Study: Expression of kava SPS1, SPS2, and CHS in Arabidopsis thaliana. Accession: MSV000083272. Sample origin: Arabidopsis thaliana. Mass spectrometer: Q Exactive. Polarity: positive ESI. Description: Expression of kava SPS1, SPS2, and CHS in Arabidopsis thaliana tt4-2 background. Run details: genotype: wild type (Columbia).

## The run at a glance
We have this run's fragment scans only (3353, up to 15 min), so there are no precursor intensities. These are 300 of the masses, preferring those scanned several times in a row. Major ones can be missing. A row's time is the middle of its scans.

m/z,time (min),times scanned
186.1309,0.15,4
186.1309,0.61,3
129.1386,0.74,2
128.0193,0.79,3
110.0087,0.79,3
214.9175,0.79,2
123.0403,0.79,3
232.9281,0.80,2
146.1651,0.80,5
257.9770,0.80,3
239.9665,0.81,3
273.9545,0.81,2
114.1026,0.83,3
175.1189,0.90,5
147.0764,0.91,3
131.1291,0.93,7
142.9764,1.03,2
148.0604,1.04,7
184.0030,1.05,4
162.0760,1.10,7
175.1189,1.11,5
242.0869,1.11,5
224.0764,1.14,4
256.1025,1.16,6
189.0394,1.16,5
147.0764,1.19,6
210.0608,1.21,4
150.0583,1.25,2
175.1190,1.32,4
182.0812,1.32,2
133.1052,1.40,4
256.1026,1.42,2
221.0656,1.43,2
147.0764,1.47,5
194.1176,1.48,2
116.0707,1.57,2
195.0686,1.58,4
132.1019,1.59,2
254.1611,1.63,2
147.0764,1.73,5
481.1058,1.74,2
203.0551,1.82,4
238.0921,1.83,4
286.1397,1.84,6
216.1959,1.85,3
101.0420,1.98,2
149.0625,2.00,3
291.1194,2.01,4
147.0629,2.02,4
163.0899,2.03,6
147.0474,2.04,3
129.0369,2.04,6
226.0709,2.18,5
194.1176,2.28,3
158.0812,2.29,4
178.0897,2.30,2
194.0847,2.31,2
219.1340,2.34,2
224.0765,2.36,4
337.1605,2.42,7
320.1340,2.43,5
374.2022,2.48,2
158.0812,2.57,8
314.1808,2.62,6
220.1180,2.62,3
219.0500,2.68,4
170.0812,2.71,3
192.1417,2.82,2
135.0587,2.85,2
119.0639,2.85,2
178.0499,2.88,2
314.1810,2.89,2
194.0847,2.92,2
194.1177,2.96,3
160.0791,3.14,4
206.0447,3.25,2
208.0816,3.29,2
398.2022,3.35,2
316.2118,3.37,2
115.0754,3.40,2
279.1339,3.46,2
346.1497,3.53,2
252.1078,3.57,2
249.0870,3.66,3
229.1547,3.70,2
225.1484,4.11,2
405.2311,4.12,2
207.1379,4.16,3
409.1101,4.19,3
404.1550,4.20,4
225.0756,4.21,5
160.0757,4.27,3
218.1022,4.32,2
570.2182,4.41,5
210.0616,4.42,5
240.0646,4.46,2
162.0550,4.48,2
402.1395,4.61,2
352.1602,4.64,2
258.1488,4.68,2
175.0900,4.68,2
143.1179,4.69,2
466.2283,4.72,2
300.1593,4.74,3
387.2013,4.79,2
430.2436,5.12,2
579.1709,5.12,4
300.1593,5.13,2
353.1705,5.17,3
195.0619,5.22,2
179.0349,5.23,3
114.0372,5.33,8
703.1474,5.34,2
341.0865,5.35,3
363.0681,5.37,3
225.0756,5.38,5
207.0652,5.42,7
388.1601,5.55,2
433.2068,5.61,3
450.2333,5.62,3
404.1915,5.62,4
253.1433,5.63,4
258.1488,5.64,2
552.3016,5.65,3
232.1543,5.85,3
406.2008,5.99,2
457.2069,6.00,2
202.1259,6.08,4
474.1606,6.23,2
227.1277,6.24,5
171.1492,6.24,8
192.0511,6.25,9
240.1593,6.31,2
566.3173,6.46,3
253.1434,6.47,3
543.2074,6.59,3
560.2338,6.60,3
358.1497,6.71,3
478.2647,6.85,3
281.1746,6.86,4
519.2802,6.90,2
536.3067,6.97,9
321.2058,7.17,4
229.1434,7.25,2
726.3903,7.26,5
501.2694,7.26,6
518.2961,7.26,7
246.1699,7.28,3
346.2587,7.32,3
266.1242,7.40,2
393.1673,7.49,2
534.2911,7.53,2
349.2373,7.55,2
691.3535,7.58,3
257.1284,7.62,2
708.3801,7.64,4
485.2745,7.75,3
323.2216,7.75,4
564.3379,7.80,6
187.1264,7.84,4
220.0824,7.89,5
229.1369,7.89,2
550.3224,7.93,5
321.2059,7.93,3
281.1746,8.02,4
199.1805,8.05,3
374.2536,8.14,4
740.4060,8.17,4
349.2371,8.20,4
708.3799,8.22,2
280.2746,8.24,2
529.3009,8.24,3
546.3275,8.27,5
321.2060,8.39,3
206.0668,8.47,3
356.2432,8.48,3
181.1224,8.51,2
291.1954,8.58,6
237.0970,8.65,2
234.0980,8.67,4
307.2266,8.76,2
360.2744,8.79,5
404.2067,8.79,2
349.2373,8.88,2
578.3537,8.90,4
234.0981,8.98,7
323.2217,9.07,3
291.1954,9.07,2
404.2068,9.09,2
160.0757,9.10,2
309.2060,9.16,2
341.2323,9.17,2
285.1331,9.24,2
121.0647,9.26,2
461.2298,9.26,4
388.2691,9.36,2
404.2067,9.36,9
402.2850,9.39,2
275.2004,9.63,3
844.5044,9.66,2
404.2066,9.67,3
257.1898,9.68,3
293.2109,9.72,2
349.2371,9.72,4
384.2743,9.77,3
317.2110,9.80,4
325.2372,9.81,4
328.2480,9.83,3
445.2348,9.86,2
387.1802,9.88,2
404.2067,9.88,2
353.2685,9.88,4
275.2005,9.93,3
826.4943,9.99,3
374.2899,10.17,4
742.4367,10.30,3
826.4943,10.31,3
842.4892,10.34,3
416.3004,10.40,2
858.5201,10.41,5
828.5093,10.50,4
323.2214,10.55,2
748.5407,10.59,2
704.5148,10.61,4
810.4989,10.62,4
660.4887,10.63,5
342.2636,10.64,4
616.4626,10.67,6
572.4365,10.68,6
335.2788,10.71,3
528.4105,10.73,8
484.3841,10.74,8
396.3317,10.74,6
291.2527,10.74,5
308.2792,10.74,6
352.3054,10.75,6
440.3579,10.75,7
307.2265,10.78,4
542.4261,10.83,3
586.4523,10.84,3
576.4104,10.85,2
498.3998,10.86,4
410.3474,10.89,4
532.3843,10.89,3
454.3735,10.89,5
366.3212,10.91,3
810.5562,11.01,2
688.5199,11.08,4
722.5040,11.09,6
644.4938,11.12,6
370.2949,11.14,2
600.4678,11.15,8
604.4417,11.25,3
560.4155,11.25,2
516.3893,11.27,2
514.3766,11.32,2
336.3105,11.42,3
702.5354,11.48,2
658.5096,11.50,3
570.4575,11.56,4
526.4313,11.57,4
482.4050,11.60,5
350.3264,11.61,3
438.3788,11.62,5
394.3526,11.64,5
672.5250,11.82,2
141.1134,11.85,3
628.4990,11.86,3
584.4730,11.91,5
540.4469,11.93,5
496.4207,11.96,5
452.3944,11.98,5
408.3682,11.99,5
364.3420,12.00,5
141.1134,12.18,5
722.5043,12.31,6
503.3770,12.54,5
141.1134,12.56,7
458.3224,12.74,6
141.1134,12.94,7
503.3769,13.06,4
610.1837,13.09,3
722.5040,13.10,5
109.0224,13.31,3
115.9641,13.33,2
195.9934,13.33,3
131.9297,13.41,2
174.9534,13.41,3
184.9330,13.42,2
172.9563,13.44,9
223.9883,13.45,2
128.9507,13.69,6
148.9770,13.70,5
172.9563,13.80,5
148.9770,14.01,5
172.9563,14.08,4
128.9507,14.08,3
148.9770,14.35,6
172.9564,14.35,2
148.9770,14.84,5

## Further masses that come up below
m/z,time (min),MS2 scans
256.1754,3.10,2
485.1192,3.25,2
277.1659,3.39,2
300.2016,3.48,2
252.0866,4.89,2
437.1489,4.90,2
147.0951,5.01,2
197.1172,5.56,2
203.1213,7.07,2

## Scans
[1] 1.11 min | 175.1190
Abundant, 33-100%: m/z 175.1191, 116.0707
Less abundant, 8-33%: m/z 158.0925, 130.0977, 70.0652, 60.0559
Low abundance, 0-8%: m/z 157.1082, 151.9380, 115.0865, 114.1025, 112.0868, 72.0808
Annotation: C6H14N4O2, seen as [M+H]+. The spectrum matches Arginine, N=C(N)NCCCC(N)C(=O)O (MSI level 2). Compound class: Carboxylic acids and derivatives.
Fragment ions: 175.1191 = C6H15N4O2+ precursor | 158.0925 = C6H12N3O2+ loss of NH3 | 157.1082 = C6H13N4O+ loss of H2O | 130.0977 = C5H12N3O+ loss of CH3NO | 116.0707 = C5H10NO2+ (*CCCC(N)C(=O)O) | 115.0865 = C5H11N2O+ loss of CH4N2O | 114.1025 = C5H12N3+ loss of CH3NO2 | 112.0868 = C5H10N3+ loss of CH5NO2 | 72.0808 = C4H10N+ loss of C2H5N3O2 | 70.0652 = C4H8N+ loss of C2H7N3O2

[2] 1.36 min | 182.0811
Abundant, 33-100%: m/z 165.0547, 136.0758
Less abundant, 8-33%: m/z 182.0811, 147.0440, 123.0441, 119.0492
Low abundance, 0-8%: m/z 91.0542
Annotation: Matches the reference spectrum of Tyrosine. Formula C9H11NO3, ion [M+H]+, structure NC(Cc1ccc(O)cc1)C(=O)O. Compound class: Carboxylic acids and derivatives.
Fragment ions: 182.0811 = C9H12NO3+ precursor | 165.0547 = C9H9O3+ loss of NH3 | 147.0440 = C9H7O2+ loss of H2O + NH3 | 136.0758 = C8H10NO+ loss of CH2O2 | 123.0441 = C7H7O2+ loss of C2H5NO | 119.0492 = C8H7O+ loss of CH5NO2 | 91.0542 = C7H7+ loss of C2H5NO3

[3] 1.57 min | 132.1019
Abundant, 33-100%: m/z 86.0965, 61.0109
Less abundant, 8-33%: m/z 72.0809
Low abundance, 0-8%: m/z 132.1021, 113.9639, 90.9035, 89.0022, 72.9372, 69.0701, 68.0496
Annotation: [M+H]+ of C6H13NO2; a weak lead is Leucine, CC(C)CC(N)C(=O)O or something close to it. Class: Carboxylic acids and derivatives.
Fragment ions: 132.1021 = C6H14NO2+ precursor | 86.0965 = C5H12N+ loss of CH2O2 | 72.0809 = C4H10N+ loss of C2H4O2 | 68.0496 = C4H6N+

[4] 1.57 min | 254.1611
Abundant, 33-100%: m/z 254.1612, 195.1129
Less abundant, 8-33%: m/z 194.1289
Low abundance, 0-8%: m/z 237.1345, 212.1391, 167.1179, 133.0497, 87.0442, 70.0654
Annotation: [M+H]+ of C11H19N5O2; a weak lead is Verpacamide A, NC(N)=NCCCC1NC(=O)C2CCCN2C1=O or something close to it. Class: Carboxylic acids and derivatives.
Fragment ions: 254.1612 = C11H20N5O2+ precursor | 237.1345 = C11H17N4O2+ loss of NH3 | 195.1129 = C10H15N2O2+ loss of CH5N3 | 194.1289 = C10H16N3O+ loss of CH4N2O

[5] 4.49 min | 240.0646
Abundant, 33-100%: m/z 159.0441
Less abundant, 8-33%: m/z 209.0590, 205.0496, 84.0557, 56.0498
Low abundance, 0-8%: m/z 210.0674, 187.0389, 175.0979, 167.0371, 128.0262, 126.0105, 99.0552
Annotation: Tentatively Imidacloprid-nitrosoimine, O=NNC1=NCCN1Cc1ccc(Cl)nc1 (C9H10ClN5O, [M+H]+). Class: Pyridines and derivatives.
Fragment ions: 175.0979 = C9H11N4+ loss of ClNO | 159.0441 = C5H8ClN4+ loss of C4H3NO | 128.0262 = C6H7ClN+ loss of C3H4N4O | 84.0557 = C3H6N3+ loss of C6H5ClN2O | 56.0498 = C3H6N+ loss of C6H5ClN4O
Chance of each structure for C9H10ClN5O [M+H]+: Imidacloprid-nitrosoimine, O=NNC1=NCCN1Cc1ccc(Cl)nc1: 0.64 | none of these: 0.36

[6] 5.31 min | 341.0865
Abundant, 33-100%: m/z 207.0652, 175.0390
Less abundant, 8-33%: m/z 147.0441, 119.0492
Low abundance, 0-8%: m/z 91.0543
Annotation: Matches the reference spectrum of Sinapoyl malate. Formula C15H16O9, ion [M+H]+, structure O=C(C=Cc1cc(OC)c(O)c(OC)c1)OC(CC(=O)O)C(=O)O. Class: Cinnamic acids and derivatives.
Fragment ions: 207.0652 = C11H11O4+ (*C(=O)C=Cc1cc(OC)c(O)c(OC)c1) | 175.0390 = C10H7O3+ loss of C5H10O6 | 147.0441 = C9H7O2+ coumaroyl acylium | 119.0492 = C8H7O+ | 91.0543 = C7H7+ benzyl/tropylium

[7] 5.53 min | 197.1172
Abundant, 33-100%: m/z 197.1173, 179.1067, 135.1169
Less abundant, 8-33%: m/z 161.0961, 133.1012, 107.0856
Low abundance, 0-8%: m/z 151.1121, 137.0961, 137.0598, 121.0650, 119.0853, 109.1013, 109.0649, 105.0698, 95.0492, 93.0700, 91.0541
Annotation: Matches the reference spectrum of Loliolide. Formula C11H16O3, ion [M+H]+, structure CC1(C)CC(O)CC2(C)OC(=O)C=C12. (Organoheterocyclic compounds / Benzofurans).
Fragment ions: 197.1173 = C11H17O3+ precursor | 179.1067 = C11H15O2+ loss of H2O | 161.0961 = C11H13O+ loss of 2 H2O | 151.1121 = C10H15O+ loss of CH2O2 | 137.0961 = C9H13O+ loss of C2H4O2 | 137.0598 = C8H9O2+ loss of C3H8O | 135.1169 = C10H15+ loss of CH2O3 | 133.1012 = C10H13+ loss of CH2O2 + H2O | 121.0650 = C8H9O+ loss of C3H8O2 | 119.0853 = C9H11+ loss of C2H6O3 | 109.1013 = C8H13+ loss of C3H4O3 | 109.0649 = C7H9O+ loss of C4H8O2 | 107.0856 = C8H11+ loss of C3H6O3 | 105.0698 = C8H9+ loss of C3H8O3 | 95.0492 = C6H7O+ loss of C5H10O2 | 93.0700 = C7H9+ loss of C4H8O3 | 91.0541 = C7H7+ loss of C4H10O3

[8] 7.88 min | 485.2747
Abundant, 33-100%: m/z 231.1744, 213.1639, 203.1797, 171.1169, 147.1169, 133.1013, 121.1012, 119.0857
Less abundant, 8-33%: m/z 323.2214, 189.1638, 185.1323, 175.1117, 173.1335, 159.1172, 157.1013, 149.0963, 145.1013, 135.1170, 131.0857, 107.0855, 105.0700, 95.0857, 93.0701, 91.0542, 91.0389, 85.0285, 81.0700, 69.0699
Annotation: A weak lead: MGMG 16:4, C25H40O9, [M+H]+.
Fragment ions: 323.2214 = C19H31O4+ loss of C6H10O5 | 231.1744 = C16H23O+ | 213.1639 = C16H21+ | 203.1797 = C15H23+ | 189.1638 = C14H21+ | 185.1323 = C14H17+ | 175.1117 = C12H15O+ | 173.1335 = C13H17+ | 171.1169 = C13H15+ | 159.1172 = C12H15+ | 157.1013 = C12H13+ | 149.0963 = C10H13O+ | 147.1169 = C11H15+ | 145.1013 = C11H13+ | 135.1170 = C10H15+ | 133.1013 = C10H13+ | 131.0857 = C10H11+ | 121.1012 = C9H13+ | 119.0857 = C9H11+ | 107.0855 = C8H11+ | 105.0700 = C8H9+ | 95.0857 = C7H11+ | 93.0701 = C7H9+ | 91.0542 = C7H7+ | 91.0389 = C3H7O3+ | 85.0285 = C4H5O2+ | 81.0700 = C6H9+ | 69.0699 = C5H9+

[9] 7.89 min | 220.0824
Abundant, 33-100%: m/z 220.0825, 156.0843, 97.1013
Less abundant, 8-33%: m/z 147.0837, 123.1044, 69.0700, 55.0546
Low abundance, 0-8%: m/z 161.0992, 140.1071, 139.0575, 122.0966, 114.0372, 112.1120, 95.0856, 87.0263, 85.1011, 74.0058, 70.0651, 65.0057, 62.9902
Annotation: [M+H]+, C9H17NOS2, C(CCCCS(C)=O)CCN=C=S, 7-Methylsulfinylheptyl isothiocyanate [level 2]. Class: Organosulfur compounds / Sulfoxides.
Fragment ions: 220.0825 = C9H18NOS2+ precursor | 156.0843 = C8H14NS+ (*CCCCCCCN=C=S) | 147.0837 = C7H15OS+ (*CCCCCCS(C)=O) | 122.0966 = C8H12N+ | 114.0372 = C5H8NS+ (*CCCCN=C=S) | 112.1120 = C7H14N+ loss of C2H4OS2 | 97.1013 = C7H13+ loss of C2H5NOS2 | 95.0856 = C7H11+ loss of C2H7NOS2 | 69.0700 = C5H9+ loss of C4H9NOS2 | 65.0057 = CH5OS+ loss of C8H13NS | 55.0546 = C4H7+ loss of C5H11NOS2

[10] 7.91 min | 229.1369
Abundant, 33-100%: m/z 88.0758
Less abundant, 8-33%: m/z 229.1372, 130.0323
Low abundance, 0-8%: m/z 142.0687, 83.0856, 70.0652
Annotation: [M+H]+ of C11H20N2OS, probably N-cyclohexylmorpholine-4-carbothioamide, S=C(NC1CCCCC1)N1CCOCC1. Class: Oxazinanes.
Fragment ions: 229.1372 = C11H21N2OS+ precursor | 130.0323 = C5H8NOS+ (*C(=S)N1CCOCC1) | 88.0758 = C4H10NO+ (*N1CCOCC1) | 83.0856 = C6H11+ (*C1CCCCC1)
Chance of each structure for C11H20N2OS [M+H]+: N-cyclohexylmorpholine-4-carbothioamide, S=C(NC1CCCCC1)N1CCOCC1: 0.74 | none of these: 0.26

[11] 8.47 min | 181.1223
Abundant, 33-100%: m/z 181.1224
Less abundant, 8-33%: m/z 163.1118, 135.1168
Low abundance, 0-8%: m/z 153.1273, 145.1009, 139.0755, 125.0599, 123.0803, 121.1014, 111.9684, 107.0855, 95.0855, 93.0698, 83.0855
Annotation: Neutral formula C11H16O2 ([M+H]+); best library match Dihydroactinidiolide, SMILES CC1(C)CCCC2(C)OC(=O)C=C12. Belongs to Benzofurans.
Fragment ions: 181.1224 = C11H17O2+ precursor | 163.1118 = C11H15O+ loss of H2O | 153.1273 = C10H17O+ loss of CO | 145.1009 = C11H13+ loss of 2 H2O | 139.0755 = C8H11O2+ loss of C3H6 | 135.1168 = C10H15+ loss of CH2O2 | 125.0599 = C7H9O2+ loss of C4H8 | 123.0803 = C8H11O+ loss of C3H6O | 121.1014 = C9H13+ loss of C2H4O2 | 107.0855 = C8H11+ loss of C3H6O2 | 95.0855 = C7H11+ loss of C4H6O2 | 93.0698 = C7H9+ loss of C4H8O2

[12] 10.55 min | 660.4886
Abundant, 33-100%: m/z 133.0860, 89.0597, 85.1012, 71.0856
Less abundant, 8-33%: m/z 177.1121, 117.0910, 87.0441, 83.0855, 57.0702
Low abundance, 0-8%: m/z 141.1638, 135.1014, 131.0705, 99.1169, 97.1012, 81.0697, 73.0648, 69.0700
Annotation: [M+NH4]+ of C32H66O12; a weak lead is CCCCCCCCCCOCCOCCOCCOCCOCCOCCOCCOCCOCCOCCOCCO or something close to it. Class: Organooxygen compounds.
Fragment ions: 177.1121 = C8H17O4+ | 141.1638 = C10H21+ | 133.0860 = C6H13O3+ | 117.0910 = C6H13O2+ | 99.1169 = C7H15+ | 89.0597 = C4H9O2+ | 87.0441 = C4H7O2+ | 85.1012 = C6H13+ | 83.0855 = C6H11+ | 73.0648 = C4H9O+ | 71.0856 = C5H11+ | 57.0702 = C4H9+

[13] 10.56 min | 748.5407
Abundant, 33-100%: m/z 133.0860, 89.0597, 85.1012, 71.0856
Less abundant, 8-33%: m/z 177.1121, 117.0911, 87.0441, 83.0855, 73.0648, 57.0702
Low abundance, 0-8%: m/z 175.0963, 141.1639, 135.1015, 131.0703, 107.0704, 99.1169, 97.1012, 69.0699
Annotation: [M+NH4]+ of C36H74O14; a weak lead is CCCCCCCCCCOCCOCCOCCOCCOCCOCCOCCOCCOCCOCCOCCOCCOCCO or something close to it. Class: Organooxygen compounds.
Fragment ions: 177.1121 = C8H17O4+ | 133.0860 = C6H13O3+ | 117.0911 = C6H13O2+ | 99.1169 = C7H15+ | 89.0597 = C4H9O2+ | 87.0441 = C4H7O2+ | 85.1012 = C6H13+ | 83.0855 = C6H11+ | 73.0648 = C4H9O+ | 71.0856 = C5H11+ | 57.0702 = C4H9+

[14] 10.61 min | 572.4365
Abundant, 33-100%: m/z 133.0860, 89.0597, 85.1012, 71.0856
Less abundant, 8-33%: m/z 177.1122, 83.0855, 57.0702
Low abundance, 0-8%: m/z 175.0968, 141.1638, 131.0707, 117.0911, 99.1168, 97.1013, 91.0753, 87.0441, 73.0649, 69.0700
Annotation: [M+NH4]+ of C28H58O10; a weak lead is CCCCCCCCCCOCCOCCOCCOCCOCCOCCOCCOCCOCCO or something close to it. Class: Organooxygen compounds.
Fragment ions: 177.1122 = C8H17O4+ | 141.1638 = C10H21+ | 133.0860 = C6H13O3+ | 117.0911 = C6H13O2+ | 99.1168 = C7H15+ | 89.0597 = C4H9O2+ | 87.0441 = C4H7O2+ | 85.1012 = C6H13+ | 83.0855 = C6H11+ | 73.0649 = C4H9O+ | 71.0856 = C5H11+ | 57.0702 = C4H9+

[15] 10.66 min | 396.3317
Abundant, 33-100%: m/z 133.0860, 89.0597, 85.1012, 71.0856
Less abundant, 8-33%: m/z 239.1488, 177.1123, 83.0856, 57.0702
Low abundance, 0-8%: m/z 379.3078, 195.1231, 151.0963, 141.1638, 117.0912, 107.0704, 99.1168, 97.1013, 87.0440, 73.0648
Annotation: [M+NH4]+ of C20H42O6; a weak lead is 2-[2-[2-[2-(2-decoxyethoxy)ethoxy]ethoxy]ethoxy]ethanol, CCCCCCCCCCOCCOCCOCCOCCOCCO or something close to it. Class: Organooxygen compounds.
Fragment ions: 239.1488 = C10H23O6+ loss of C10H23N | 177.1123 = C8H17O4+ | 151.0963 = C6H15O4+ | 141.1638 = C10H21+ | 133.0860 = C6H13O3+ | 99.1168 = C7H15+ | 89.0597 = C4H9O2+ | 85.1012 = C6H13+ | 83.0856 = C6H11+ | 71.0856 = C5H11+ | 57.0702 = C4H9+

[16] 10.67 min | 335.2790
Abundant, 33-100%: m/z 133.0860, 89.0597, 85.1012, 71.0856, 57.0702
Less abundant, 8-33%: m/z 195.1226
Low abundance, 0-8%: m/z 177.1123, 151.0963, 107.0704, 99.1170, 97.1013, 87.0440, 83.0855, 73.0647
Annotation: [M+H]+ of C18H38O5; a weak lead is 2-[2-[2-(2-decoxyethoxy)ethoxy]ethoxy]ethanol, CCCCCCCCCCOCCOCCOCCOCCO or something close to it. Class: Organooxygen compounds.
Fragment ions: 195.1226 = C8H19O5+ loss of C10H20 | 151.0963 = C6H15O4+ loss of C12H24O | 107.0704 = C4H11O3+ | 99.1170 = C7H15+ | 85.1012 = C6H13+ | 83.0855 = C6H11+ | 71.0856 = C5H11+ | 57.0702 = C4H9+

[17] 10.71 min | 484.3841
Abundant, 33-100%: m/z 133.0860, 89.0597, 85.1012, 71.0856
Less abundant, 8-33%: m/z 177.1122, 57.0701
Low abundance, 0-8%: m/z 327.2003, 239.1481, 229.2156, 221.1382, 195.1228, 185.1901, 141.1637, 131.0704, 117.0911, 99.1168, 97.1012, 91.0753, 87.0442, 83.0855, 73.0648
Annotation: [M+NH4]+ of C24H50O8; a weak lead is CCCCCCCCCCOCCOCCOCCOCCOCCOCCOCCO or something close to it. Class: Organooxygen compounds.
Fragment ions: 177.1122 = C8H17O4+ | 141.1637 = C10H21+ | 133.0860 = C6H13O3+ | 117.0911 = C6H13O2+ | 99.1168 = C7H15+ | 89.0597 = C4H9O2+ | 85.1012 = C6H13+ | 83.0855 = C6H11+ | 73.0648 = C4H9O+ | 71.0856 = C5H11+ | 57.0701 = C4H9+

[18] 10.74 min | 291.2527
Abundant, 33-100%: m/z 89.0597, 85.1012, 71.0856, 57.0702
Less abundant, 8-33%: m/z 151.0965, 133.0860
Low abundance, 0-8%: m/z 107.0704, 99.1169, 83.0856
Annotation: [M+H]+ of C16H34O4; a weak lead is 2-[2-(2-decoxyethoxy)ethoxy]ethanol, CCCCCCCCCCOCCOCCOCCO or something close to it. Class: Organooxygen compounds.
Fragment ions: 151.0965 = C6H15O4+ loss of C10H20 | 107.0704 = C4H11O3+ loss of C12H24O | 85.1012 = C6H13+ | 71.0856 = C5H11+ | 57.0702 = C4H9+

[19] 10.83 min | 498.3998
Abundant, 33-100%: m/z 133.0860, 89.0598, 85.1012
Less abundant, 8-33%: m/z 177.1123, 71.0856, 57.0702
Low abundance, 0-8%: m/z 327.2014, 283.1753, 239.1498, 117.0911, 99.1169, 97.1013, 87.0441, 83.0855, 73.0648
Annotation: [M+NH4]+ of C25H52O8; a weak lead is CCCCCCCCCCCOCCOCCOCCOCCOCCOCCOCCO or something close to it. Class: Organooxygen compounds.
Fragment ions: 177.1123 = C8H17O4+ | 133.0860 = C6H13O3+ | 117.0911 = C6H13O2+ | 99.1169 = C7H15+ | 97.1013 = C7H13+ | 89.0598 = C4H9O2+ | 85.1012 = C6H13+ | 83.0855 = C6H11+ | 73.0648 = C4H9O+ | 71.0856 = C5H11+ | 57.0702 = C4H9+

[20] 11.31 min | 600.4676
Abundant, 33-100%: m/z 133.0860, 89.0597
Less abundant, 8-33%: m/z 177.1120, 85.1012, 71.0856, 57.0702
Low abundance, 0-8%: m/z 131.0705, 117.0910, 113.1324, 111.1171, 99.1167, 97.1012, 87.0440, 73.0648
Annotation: Putatively Polidocanol (C30H62O10, [M+NH4]+): CCCCCCCCCCCCOCCOCCOCCOCCOCCOCCOCCOCCOCCO Branching and double-bond position are not determined by this spectrum. (Organic oxygen compounds / Organooxygen compounds).
Fragment ions: 177.1120 = C8H17O4+ | 133.0860 = C6H13O3+ | 131.0705 = C6H11O3+ | 117.0910 = C6H13O2+ | 113.1324 = C8H17+ | 111.1171 = C8H15+ | 99.1167 = C7H15+ | 97.1012 = C7H13+ | 89.0597 = C4H9O2+ | 87.0440 = C4H7O2+ | 85.1012 = C6H13+ | 73.0648 = C4H9O+ | 71.0856 = C5H11+ | 57.0702 = C4H9+

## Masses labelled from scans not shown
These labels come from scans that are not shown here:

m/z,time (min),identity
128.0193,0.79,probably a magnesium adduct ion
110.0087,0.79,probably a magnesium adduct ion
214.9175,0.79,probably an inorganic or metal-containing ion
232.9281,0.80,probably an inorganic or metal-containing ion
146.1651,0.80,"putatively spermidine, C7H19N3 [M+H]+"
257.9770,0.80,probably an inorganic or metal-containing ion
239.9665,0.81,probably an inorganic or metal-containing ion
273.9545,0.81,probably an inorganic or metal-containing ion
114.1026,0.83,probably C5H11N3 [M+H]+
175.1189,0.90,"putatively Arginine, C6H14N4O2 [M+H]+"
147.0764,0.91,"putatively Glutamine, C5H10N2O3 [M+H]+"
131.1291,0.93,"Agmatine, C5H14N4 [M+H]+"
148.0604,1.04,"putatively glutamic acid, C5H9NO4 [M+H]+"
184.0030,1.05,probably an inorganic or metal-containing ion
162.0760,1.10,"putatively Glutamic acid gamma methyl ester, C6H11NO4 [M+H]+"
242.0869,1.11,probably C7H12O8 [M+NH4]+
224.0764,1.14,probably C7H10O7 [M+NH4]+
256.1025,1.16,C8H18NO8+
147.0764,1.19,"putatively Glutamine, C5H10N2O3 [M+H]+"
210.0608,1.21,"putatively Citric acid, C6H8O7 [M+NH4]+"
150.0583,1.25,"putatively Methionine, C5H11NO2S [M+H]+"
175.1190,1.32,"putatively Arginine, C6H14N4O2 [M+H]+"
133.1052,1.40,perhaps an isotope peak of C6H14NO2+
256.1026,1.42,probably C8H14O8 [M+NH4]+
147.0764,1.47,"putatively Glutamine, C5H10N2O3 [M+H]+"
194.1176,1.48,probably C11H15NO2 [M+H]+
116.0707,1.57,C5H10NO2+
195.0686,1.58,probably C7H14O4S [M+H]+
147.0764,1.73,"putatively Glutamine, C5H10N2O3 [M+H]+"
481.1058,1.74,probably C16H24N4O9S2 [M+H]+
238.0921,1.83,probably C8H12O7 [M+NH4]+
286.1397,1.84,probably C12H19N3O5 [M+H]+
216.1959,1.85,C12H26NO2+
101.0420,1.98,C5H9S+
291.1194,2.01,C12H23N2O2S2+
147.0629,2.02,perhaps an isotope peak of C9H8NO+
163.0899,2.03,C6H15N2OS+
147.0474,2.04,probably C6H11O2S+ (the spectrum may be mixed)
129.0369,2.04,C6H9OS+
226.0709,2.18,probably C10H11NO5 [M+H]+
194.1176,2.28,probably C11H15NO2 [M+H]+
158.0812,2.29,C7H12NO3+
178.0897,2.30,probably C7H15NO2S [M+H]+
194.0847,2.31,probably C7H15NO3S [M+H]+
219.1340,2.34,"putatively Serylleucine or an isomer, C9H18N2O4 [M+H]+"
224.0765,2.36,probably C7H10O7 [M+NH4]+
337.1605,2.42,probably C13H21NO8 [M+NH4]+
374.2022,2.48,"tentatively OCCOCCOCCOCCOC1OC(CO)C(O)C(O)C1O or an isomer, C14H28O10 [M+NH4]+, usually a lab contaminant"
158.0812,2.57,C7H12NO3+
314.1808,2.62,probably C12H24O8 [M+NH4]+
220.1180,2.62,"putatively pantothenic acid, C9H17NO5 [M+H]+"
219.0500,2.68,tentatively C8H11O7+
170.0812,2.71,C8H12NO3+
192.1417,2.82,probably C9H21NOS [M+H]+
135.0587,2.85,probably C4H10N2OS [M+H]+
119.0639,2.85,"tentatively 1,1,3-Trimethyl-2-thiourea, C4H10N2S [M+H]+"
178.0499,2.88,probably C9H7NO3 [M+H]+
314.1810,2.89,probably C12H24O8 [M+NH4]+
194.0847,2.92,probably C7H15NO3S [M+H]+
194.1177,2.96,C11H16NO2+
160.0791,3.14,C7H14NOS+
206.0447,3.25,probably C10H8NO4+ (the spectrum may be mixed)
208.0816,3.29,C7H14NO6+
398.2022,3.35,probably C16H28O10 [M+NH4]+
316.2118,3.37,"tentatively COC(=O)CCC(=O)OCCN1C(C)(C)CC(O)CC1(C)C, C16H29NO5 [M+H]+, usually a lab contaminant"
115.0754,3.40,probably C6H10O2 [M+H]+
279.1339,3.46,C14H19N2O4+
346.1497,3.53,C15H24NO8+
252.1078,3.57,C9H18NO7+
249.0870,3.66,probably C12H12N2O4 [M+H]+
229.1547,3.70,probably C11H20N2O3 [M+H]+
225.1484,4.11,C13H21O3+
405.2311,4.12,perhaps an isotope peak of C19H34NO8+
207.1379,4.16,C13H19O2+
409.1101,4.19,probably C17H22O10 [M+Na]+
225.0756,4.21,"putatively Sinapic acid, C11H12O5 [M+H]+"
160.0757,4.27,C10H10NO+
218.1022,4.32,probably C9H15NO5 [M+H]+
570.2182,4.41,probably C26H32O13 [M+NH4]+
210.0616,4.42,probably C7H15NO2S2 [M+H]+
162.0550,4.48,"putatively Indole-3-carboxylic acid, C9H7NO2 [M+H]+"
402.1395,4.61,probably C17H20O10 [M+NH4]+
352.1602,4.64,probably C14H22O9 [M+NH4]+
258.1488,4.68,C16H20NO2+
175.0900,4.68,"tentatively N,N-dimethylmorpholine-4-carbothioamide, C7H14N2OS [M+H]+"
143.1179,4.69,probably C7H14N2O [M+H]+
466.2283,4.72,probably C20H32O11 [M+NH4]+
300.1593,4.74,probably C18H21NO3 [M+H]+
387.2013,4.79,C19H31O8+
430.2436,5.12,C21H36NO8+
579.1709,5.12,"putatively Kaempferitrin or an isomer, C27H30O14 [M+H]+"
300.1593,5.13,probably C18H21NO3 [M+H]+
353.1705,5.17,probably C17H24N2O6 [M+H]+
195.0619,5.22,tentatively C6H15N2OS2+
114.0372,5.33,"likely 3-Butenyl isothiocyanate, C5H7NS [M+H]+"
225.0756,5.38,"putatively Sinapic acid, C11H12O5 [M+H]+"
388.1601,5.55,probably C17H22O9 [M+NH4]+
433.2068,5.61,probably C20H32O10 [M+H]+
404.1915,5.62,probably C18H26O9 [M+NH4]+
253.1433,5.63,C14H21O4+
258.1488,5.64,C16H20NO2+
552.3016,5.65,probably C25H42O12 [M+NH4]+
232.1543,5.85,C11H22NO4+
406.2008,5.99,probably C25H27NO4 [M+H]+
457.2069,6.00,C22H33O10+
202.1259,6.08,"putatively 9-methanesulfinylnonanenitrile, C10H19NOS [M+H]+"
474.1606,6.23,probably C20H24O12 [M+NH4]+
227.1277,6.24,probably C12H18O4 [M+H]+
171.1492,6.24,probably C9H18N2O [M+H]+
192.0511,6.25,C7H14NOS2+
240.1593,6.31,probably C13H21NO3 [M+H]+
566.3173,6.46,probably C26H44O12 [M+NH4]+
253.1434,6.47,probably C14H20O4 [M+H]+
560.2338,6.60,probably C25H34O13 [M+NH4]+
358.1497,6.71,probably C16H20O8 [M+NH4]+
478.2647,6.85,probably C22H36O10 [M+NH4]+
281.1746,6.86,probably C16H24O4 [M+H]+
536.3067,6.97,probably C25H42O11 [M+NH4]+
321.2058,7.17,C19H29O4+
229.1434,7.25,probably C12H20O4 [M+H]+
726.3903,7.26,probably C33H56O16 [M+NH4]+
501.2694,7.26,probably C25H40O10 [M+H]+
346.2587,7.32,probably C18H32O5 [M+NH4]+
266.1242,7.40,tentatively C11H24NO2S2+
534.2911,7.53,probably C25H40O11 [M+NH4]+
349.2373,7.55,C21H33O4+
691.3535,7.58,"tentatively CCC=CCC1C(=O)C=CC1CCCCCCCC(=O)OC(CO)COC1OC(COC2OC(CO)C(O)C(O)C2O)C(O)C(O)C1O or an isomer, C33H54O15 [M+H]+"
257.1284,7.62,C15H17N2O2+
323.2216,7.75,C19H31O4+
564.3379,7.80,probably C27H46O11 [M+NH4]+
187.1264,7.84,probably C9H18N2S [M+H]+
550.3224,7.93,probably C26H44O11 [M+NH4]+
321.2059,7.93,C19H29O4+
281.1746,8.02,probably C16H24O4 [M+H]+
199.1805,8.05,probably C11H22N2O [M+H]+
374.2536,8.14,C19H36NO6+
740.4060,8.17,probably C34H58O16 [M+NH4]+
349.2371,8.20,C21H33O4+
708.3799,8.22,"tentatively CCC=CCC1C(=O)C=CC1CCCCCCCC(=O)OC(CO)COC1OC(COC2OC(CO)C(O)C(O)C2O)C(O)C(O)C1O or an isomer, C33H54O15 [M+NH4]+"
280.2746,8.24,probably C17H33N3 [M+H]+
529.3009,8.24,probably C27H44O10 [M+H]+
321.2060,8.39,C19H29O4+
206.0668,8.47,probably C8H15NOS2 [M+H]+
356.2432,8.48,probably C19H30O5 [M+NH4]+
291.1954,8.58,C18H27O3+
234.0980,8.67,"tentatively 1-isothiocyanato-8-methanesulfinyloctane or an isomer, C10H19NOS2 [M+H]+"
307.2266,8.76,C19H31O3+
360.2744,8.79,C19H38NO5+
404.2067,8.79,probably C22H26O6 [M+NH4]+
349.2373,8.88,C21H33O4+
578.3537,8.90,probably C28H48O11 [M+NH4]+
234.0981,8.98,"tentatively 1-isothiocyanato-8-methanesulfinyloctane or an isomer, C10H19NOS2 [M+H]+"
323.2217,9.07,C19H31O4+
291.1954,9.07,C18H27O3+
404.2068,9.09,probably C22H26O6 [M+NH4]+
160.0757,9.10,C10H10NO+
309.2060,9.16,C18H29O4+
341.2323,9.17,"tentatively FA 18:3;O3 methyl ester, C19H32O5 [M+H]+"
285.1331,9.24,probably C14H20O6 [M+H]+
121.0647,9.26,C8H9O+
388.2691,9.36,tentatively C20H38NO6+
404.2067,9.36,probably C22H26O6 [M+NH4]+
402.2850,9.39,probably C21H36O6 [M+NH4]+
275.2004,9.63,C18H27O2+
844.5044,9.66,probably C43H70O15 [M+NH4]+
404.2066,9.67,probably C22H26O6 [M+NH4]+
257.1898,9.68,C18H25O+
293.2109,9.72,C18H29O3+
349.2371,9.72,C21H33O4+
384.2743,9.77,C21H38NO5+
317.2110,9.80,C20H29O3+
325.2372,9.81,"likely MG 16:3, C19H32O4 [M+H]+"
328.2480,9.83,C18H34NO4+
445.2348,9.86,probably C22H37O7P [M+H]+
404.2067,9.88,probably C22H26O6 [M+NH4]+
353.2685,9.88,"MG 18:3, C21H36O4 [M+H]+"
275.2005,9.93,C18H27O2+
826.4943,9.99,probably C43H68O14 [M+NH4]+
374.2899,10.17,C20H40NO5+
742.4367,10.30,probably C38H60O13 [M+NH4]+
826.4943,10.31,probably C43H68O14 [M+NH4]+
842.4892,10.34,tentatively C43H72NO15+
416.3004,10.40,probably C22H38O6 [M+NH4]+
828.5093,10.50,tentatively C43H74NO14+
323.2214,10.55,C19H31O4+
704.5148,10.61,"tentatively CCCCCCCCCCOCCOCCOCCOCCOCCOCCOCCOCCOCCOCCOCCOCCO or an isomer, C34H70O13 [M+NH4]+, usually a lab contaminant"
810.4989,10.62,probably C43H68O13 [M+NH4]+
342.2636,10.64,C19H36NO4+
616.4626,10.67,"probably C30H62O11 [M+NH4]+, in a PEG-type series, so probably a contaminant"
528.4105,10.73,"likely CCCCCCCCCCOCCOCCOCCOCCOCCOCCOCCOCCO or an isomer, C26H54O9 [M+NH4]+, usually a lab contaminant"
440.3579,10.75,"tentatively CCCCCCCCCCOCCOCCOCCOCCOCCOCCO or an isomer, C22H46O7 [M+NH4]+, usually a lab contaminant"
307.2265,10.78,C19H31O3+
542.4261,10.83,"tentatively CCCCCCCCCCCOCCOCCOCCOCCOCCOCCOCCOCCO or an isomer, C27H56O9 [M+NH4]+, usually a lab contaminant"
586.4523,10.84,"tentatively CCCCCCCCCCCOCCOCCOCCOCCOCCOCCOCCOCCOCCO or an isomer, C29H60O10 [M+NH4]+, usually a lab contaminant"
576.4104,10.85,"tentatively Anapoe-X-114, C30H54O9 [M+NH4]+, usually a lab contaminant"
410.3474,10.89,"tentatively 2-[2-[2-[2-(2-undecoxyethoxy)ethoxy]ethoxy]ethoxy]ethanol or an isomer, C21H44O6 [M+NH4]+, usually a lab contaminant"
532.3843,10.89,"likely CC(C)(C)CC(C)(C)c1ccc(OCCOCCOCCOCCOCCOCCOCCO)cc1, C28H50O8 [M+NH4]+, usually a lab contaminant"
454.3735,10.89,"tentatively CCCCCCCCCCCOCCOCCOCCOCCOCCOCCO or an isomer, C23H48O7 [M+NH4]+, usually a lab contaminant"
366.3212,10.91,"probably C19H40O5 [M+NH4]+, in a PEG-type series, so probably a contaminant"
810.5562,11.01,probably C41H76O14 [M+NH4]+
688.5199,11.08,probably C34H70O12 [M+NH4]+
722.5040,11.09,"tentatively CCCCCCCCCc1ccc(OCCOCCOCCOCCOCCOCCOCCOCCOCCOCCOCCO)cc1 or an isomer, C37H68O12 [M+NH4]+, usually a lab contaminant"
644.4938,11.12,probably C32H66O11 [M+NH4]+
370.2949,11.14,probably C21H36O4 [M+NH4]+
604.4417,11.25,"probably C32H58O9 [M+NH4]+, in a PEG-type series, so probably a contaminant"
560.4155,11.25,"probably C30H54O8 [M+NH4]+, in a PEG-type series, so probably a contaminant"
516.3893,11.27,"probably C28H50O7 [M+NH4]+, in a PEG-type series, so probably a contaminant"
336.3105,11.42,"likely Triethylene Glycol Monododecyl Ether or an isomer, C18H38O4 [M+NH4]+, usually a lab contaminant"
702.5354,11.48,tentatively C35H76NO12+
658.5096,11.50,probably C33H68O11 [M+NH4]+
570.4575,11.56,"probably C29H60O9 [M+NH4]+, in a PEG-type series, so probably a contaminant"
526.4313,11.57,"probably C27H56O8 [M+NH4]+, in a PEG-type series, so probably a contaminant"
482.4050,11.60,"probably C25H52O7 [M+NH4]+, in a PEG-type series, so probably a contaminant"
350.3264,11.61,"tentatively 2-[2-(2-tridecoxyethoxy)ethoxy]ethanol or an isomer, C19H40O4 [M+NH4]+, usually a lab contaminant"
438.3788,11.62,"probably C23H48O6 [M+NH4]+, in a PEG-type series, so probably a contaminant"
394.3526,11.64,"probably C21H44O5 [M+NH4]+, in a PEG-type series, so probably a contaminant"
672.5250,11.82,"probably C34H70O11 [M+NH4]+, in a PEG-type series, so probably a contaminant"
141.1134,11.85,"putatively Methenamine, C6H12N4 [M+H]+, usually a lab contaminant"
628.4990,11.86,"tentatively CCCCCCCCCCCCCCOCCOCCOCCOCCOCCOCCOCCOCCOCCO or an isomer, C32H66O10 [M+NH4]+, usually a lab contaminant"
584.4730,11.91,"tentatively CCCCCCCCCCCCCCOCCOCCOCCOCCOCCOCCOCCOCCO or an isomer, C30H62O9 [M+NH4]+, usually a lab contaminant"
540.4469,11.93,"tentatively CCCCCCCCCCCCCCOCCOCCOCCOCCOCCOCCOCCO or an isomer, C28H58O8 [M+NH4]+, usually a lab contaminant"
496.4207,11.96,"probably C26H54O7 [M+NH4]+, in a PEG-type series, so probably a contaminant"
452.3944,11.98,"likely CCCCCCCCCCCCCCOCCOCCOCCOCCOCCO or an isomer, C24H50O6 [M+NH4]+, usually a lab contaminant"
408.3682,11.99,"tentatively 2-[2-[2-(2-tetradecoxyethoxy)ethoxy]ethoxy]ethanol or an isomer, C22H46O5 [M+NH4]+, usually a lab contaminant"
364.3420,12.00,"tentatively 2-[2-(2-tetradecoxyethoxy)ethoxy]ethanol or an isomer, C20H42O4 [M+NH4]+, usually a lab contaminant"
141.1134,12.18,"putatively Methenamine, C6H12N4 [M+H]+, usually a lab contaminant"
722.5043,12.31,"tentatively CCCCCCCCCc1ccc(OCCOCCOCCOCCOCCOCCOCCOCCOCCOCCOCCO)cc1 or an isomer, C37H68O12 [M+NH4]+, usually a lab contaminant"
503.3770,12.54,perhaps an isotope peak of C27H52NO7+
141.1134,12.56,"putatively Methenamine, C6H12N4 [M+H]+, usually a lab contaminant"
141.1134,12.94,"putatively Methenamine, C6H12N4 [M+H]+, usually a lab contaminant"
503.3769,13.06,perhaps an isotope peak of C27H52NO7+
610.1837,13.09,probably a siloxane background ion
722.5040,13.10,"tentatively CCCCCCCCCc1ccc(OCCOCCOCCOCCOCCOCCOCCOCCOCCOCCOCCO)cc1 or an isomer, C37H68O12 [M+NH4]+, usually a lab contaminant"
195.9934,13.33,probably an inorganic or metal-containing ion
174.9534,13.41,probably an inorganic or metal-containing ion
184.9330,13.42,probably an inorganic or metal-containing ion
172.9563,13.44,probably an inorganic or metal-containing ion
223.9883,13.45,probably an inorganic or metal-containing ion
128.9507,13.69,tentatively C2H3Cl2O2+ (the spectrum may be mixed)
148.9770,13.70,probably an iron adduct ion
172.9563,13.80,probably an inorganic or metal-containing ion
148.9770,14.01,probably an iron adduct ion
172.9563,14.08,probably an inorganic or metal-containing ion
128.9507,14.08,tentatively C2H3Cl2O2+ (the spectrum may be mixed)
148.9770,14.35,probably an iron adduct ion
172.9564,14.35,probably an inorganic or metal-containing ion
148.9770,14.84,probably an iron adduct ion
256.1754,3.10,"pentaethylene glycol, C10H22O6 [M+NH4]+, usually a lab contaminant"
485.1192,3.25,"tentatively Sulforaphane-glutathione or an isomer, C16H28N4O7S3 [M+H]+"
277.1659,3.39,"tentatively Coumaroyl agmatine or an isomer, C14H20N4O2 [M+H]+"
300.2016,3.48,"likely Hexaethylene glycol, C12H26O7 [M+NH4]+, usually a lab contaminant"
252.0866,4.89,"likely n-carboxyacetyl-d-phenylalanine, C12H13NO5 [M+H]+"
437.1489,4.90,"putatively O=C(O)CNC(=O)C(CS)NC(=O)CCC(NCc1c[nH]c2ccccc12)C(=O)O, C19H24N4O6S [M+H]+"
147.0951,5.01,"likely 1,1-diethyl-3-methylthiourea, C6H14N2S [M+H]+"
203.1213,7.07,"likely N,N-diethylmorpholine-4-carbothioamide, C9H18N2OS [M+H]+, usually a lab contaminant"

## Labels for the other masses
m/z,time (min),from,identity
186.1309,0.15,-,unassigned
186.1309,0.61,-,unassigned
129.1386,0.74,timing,probably [M+H-NH3]+ of the molecule that gives 146.1651 (putatively spermidine)
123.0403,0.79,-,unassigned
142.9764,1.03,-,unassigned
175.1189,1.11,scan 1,"putatively Arginine, C6H14N4O2 [M+H]+"
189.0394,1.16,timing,probably [M+H-2H2O]+ of the molecule that gives 242.0869 (C7H12O8)
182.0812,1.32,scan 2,"putatively Tyrosine, C9H11NO3 [M+H]+"
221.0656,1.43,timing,probably [M+H-H2O]+ of the molecule that gives 256.1026 (C8H14O8)
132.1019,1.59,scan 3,"tentatively Leucine or an isomer, C6H13NO2 [M+H]+"
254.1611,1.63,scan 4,"tentatively Verpacamide A or an isomer, C11H19N5O2 [M+H]+"
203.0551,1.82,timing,probably [M+H-H2O]+ of the molecule that gives 238.0921 (C8H12O7)
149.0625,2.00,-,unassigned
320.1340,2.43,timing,probably [M+H]+ of the molecule that gives 337.1605 (C13H21NO8)
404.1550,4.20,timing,probably [M+NH4]+ of the molecule that gives 409.1101 (C17H22O10)
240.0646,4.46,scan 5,"tentatively Imidacloprid-nitrosoimine, C9H10ClN5O [M+H]+"
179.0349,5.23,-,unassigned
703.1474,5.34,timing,probably [2M+Na]+ of the molecule that gives 341.0865 (putatively Sinapoyl malate)
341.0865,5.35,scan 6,"putatively Sinapoyl malate, C15H16O9 [M+H]+"
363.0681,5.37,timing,probably [M+Na]+ of the molecule that gives 341.0865 (putatively Sinapoyl malate)
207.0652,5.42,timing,probably [M+H-H2O]+ of the molecule that gives 225.0756 (putatively Sinapic acid)
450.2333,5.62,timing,probably [M+NH4]+ of the molecule that gives 433.2068 (C20H32O10)
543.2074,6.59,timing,probably [M+H]+ of the molecule that gives 560.2338 (C25H34O13)
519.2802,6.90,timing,probably [M+H]+ of the molecule that gives 536.3067 (C25H42O11)
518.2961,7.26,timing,probably [M+NH4]+ of the molecule that gives 501.2694 (C25H40O10)
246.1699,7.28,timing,probably [M+NH4]+ of the molecule that gives 229.1434 (C12H20O4)
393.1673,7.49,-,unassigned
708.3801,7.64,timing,probably [M+NH4]+ of the molecule that gives 691.3535 (C33H54O15)
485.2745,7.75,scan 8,"tentatively MGMG 16:4, C25H40O9 [M+H]+"
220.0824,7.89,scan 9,"putatively 7-Methylsulfinylheptyl isothiocyanate, C9H17NOS2 [M+H]+"
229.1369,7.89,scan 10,"likely N-cyclohexylmorpholine-4-carbothioamide, C11H20N2OS [M+H]+, usually a lab contaminant"
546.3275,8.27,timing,probably [M+NH4]+ of the molecule that gives 529.3009 (C27H44O10)
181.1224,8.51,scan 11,"putatively Dihydroactinidiolide, C11H16O2 [M+H]+"
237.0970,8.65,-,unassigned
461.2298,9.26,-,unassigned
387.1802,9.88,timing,probably [M+H]+ of the molecule that gives 404.2067 (C22H26O6)
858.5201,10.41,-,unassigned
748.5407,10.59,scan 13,"tentatively CCCCCCCCCCOCCOCCOCCOCCOCCOCCOCCOCCOCCOCCOCCOCCOCCO or an isomer, C36H74O14 [M+NH4]+, usually a lab contaminant"
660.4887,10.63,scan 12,"tentatively CCCCCCCCCCOCCOCCOCCOCCOCCOCCOCCOCCOCCOCCOCCO or an isomer, C32H66O12 [M+NH4]+, usually a lab contaminant"
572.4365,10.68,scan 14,"tentatively CCCCCCCCCCOCCOCCOCCOCCOCCOCCOCCOCCOCCO or an isomer, C28H58O10 [M+NH4]+, usually a lab contaminant"
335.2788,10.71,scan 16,"tentatively 2-[2-[2-(2-decoxyethoxy)ethoxy]ethoxy]ethanol or an isomer, C18H38O5 [M+H]+, usually a lab contaminant"
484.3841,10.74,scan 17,"tentatively CCCCCCCCCCOCCOCCOCCOCCOCCOCCOCCO or an isomer, C24H50O8 [M+NH4]+, usually a lab contaminant"
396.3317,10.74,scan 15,"tentatively 2-[2-[2-[2-(2-decoxyethoxy)ethoxy]ethoxy]ethoxy]ethanol or an isomer, C20H42O6 [M+NH4]+, usually a lab contaminant"
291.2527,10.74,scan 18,"tentatively 2-[2-(2-decoxyethoxy)ethoxy]ethanol or an isomer, C16H34O4 [M+H]+, usually a lab contaminant"
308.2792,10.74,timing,"probably [M+NH4]+ of the molecule that gives 291.2527 (tentatively 2-[2-(2-decoxyethoxy)ethoxy]ethanol or an isomer), usually a lab contaminant"
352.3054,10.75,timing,"probably [M+NH4]+ of the molecule that gives 335.2788 (C18H38O5), usually a lab contaminant"
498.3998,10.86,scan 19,"tentatively CCCCCCCCCCCOCCOCCOCCOCCOCCOCCOCCO or an isomer, C25H52O8 [M+NH4]+, usually a lab contaminant"
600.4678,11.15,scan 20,"putatively Polidocanol or an isomer, C30H62O10 [M+NH4]+, usually a lab contaminant"
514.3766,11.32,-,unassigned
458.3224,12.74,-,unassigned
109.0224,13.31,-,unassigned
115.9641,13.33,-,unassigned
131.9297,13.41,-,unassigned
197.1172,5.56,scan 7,"putatively Loliolide, C11H16O3 [M+H]+"

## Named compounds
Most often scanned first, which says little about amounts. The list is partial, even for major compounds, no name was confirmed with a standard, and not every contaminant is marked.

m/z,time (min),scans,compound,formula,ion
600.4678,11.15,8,"putatively Polidocanol or an isomer, usually a lab contaminant",C30H62O10,[M+NH4]+
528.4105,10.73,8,"likely CCCCCCCCCCOCCOCCOCCOCCOCCOCCOCCOCCO or an isomer, usually a lab contaminant",C26H54O9,[M+NH4]+
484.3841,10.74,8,"tentatively CCCCCCCCCCOCCOCCOCCOCCOCCOCCOCCO or an isomer, usually a lab contaminant",C24H50O8,[M+NH4]+
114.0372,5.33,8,likely 3-Butenyl isothiocyanate,C5H7NS,[M+H]+
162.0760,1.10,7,putatively Glutamic acid gamma methyl ester,C6H11NO4,[M+H]+
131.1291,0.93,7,Agmatine,C5H14N4,[M+H]+
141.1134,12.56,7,"putatively Methenamine, usually a lab contaminant",C6H12N4,[M+H]+
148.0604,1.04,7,putatively glutamic acid,C5H9NO4,[M+H]+
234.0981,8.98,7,tentatively 1-isothiocyanato-8-methanesulfinyloctane or an isomer,C10H19NOS2,[M+H]+
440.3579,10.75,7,"tentatively CCCCCCCCCCOCCOCCOCCOCCOCCOCCO or an isomer, usually a lab contaminant",C22H46O7,[M+NH4]+
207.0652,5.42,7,putatively Sinapic acid,C11H12O5,probably [M+H-H2O]+
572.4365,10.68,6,"tentatively CCCCCCCCCCOCCOCCOCCOCCOCCOCCOCCOCCOCCO or an isomer, usually a lab contaminant",C28H58O10,[M+NH4]+
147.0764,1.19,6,putatively Glutamine,C5H10N2O3,[M+H]+
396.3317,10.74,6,"tentatively 2-[2-[2-[2-(2-decoxyethoxy)ethoxy]ethoxy]ethoxy]ethanol or an isomer, usually a lab contaminant",C20H42O6,[M+NH4]+
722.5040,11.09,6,"tentatively CCCCCCCCCc1ccc(OCCOCCOCCOCCOCCOCCOCCOCCOCCOCCOCCO)cc1 or an isomer, usually a lab contaminant",C37H68O12,[M+NH4]+
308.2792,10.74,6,"tentatively 2-[2-(2-decoxyethoxy)ethoxy]ethanol or an isomer, usually a lab contaminant",C16H34O4,probably [M+NH4]+
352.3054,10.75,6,"tentatively 2-[2-[2-(2-decoxyethoxy)ethoxy]ethoxy]ethanol or an isomer, usually a lab contaminant",C18H38O5,probably [M+NH4]+
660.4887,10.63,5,"tentatively CCCCCCCCCCOCCOCCOCCOCCOCCOCCOCCOCCOCCOCCOCCO or an isomer, usually a lab contaminant",C32H66O12,[M+NH4]+
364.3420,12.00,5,"tentatively 2-[2-(2-tetradecoxyethoxy)ethoxy]ethanol or an isomer, usually a lab contaminant",C20H42O4,[M+NH4]+
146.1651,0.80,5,putatively spermidine,C7H19N3,[M+H]+
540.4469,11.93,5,"tentatively CCCCCCCCCCCCCCOCCOCCOCCOCCOCCOCCOCCO or an isomer, usually a lab contaminant",C28H58O8,[M+NH4]+
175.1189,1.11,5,putatively Arginine,C6H14N4O2,[M+H]+
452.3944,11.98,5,"likely CCCCCCCCCCCCCCOCCOCCOCCOCCOCCO or an isomer, usually a lab contaminant",C24H50O6,[M+NH4]+
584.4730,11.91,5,"tentatively CCCCCCCCCCCCCCOCCOCCOCCOCCOCCOCCOCCOCCO or an isomer, usually a lab contaminant",C30H62O9,[M+NH4]+
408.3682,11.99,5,"tentatively 2-[2-[2-(2-tetradecoxyethoxy)ethoxy]ethoxy]ethanol or an isomer, usually a lab contaminant",C22H46O5,[M+NH4]+
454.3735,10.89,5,"tentatively CCCCCCCCCCCOCCOCCOCCOCCOCCOCCO or an isomer, usually a lab contaminant",C23H48O7,[M+NH4]+
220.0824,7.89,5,putatively 7-Methylsulfinylheptyl isothiocyanate,C9H17NOS2,[M+H]+
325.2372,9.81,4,likely MG 16:3,C19H32O4,[M+H]+
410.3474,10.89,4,"tentatively 2-[2-[2-[2-(2-undecoxyethoxy)ethoxy]ethoxy]ethoxy]ethanol or an isomer, usually a lab contaminant",C21H44O6,[M+NH4]+
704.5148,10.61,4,"tentatively CCCCCCCCCCOCCOCCOCCOCCOCCOCCOCCOCCOCCOCCOCCOCCO or an isomer, usually a lab contaminant",C34H70O13,[M+NH4]+
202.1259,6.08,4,putatively 9-methanesulfinylnonanenitrile,C10H19NOS,[M+H]+
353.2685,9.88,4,MG 18:3,C21H36O4,[M+H]+
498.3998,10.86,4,"tentatively CCCCCCCCCCCOCCOCCOCCOCCOCCOCCOCCO or an isomer, usually a lab contaminant",C25H52O8,[M+NH4]+
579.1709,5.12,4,putatively Kaempferitrin or an isomer,C27H30O14,[M+H]+
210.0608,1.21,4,putatively Citric acid,C6H8O7,[M+NH4]+
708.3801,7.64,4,tentatively CCC=CCC1C(=O)C=CC1CCCCCCCC(=O)OC(CO)COC1OC(COC2OC(CO)C(O)C(O)C2O)C(O)C(O)C1O or an isomer,C33H54O15,probably [M+NH4]+
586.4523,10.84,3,"tentatively CCCCCCCCCCCOCCOCCOCCOCCOCCOCCOCCOCCOCCO or an isomer, usually a lab contaminant",C29H60O10,[M+NH4]+
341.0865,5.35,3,putatively Sinapoyl malate,C15H16O9,[M+H]+
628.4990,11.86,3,"tentatively CCCCCCCCCCCCCCOCCOCCOCCOCCOCCOCCOCCOCCOCCO or an isomer, usually a lab contaminant",C32H66O10,[M+NH4]+
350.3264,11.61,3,"tentatively 2-[2-(2-tridecoxyethoxy)ethoxy]ethanol or an isomer, usually a lab contaminant",C19H40O4,[M+NH4]+
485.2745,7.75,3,tentatively MGMG 16:4,C25H40O9,[M+H]+
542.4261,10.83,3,"tentatively CCCCCCCCCCCOCCOCCOCCOCCOCCOCCOCCOCCO or an isomer, usually a lab contaminant",C27H56O9,[M+NH4]+
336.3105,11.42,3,"likely Triethylene Glycol Monododecyl Ether or an isomer, usually a lab contaminant",C18H38O4,[M+NH4]+
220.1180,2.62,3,putatively pantothenic acid,C9H17NO5,[M+H]+
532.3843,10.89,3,"likely CC(C)(C)CC(C)(C)c1ccc(OCCOCCOCCOCCOCCOCCOCCO)cc1, usually a lab contaminant",C28H50O8,[M+NH4]+
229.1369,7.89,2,"likely N-cyclohexylmorpholine-4-carbothioamide, usually a lab contaminant",C11H20N2OS,[M+H]+
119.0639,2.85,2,"tentatively 1,1,3-Trimethyl-2-thiourea",C4H10N2S,[M+H]+
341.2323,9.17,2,tentatively FA 18:3;O3 methyl ester,C19H32O5,[M+H]+
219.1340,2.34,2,putatively Serylleucine or an isomer,C9H18N2O4,[M+H]+
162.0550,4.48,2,putatively Indole-3-carboxylic acid,C9H7NO2,[M+H]+
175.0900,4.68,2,"tentatively N,N-dimethylmorpholine-4-carbothioamide",C7H14N2OS,[M+H]+
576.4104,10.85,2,"tentatively Anapoe-X-114, usually a lab contaminant",C30H54O9,[M+NH4]+
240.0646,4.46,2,tentatively Imidacloprid-nitrosoimine,C9H10ClN5O,[M+H]+
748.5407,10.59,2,"tentatively CCCCCCCCCCOCCOCCOCCOCCOCCOCCOCCOCCOCCOCCOCCOCCOCCO or an isomer, usually a lab contaminant",C36H74O14,[M+NH4]+
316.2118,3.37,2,"tentatively COC(=O)CCC(=O)OCCN1C(C)(C)CC(O)CC1(C)C, usually a lab contaminant",C16H29NO5,[M+H]+
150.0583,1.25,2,putatively Methionine,C5H11NO2S,[M+H]+
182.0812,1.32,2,putatively Tyrosine,C9H11NO3,[M+H]+
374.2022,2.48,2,"tentatively OCCOCCOCCOCCOC1OC(CO)C(O)C(O)C1O or an isomer, usually a lab contaminant",C14H28O10,[M+NH4]+
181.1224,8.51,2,putatively Dihydroactinidiolide,C11H16O2,[M+H]+
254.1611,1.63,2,tentatively Verpacamide A or an isomer,C11H19N5O2,[M+H]+
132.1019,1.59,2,tentatively Leucine or an isomer,C6H13NO2,[M+H]+
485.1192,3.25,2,tentatively Sulforaphane-glutathione or an isomer,C16H28N4O7S3,[M+H]+
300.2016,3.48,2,"likely Hexaethylene glycol, usually a lab contaminant",C12H26O7,[M+NH4]+
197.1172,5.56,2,putatively Loliolide,C11H16O3,[M+H]+
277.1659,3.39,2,tentatively Coumaroyl agmatine or an isomer,C14H20N4O2,[M+H]+
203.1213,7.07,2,"likely N,N-diethylmorpholine-4-carbothioamide, usually a lab contaminant",C9H18N2OS,[M+H]+
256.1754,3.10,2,"pentaethylene glycol, usually a lab contaminant",C10H22O6,[M+NH4]+
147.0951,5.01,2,"likely 1,1-diethyl-3-methylthiourea",C6H14N2S,[M+H]+
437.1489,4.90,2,putatively O=C(O)CNC(=O)C(CS)NC(=O)CCC(NCc1c[nH]c2ccccc12)C(=O)O,C19H24N4O6S,[M+H]+
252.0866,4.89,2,likely n-carboxyacetyl-d-phenylalanine,C12H13NO5,[M+H]+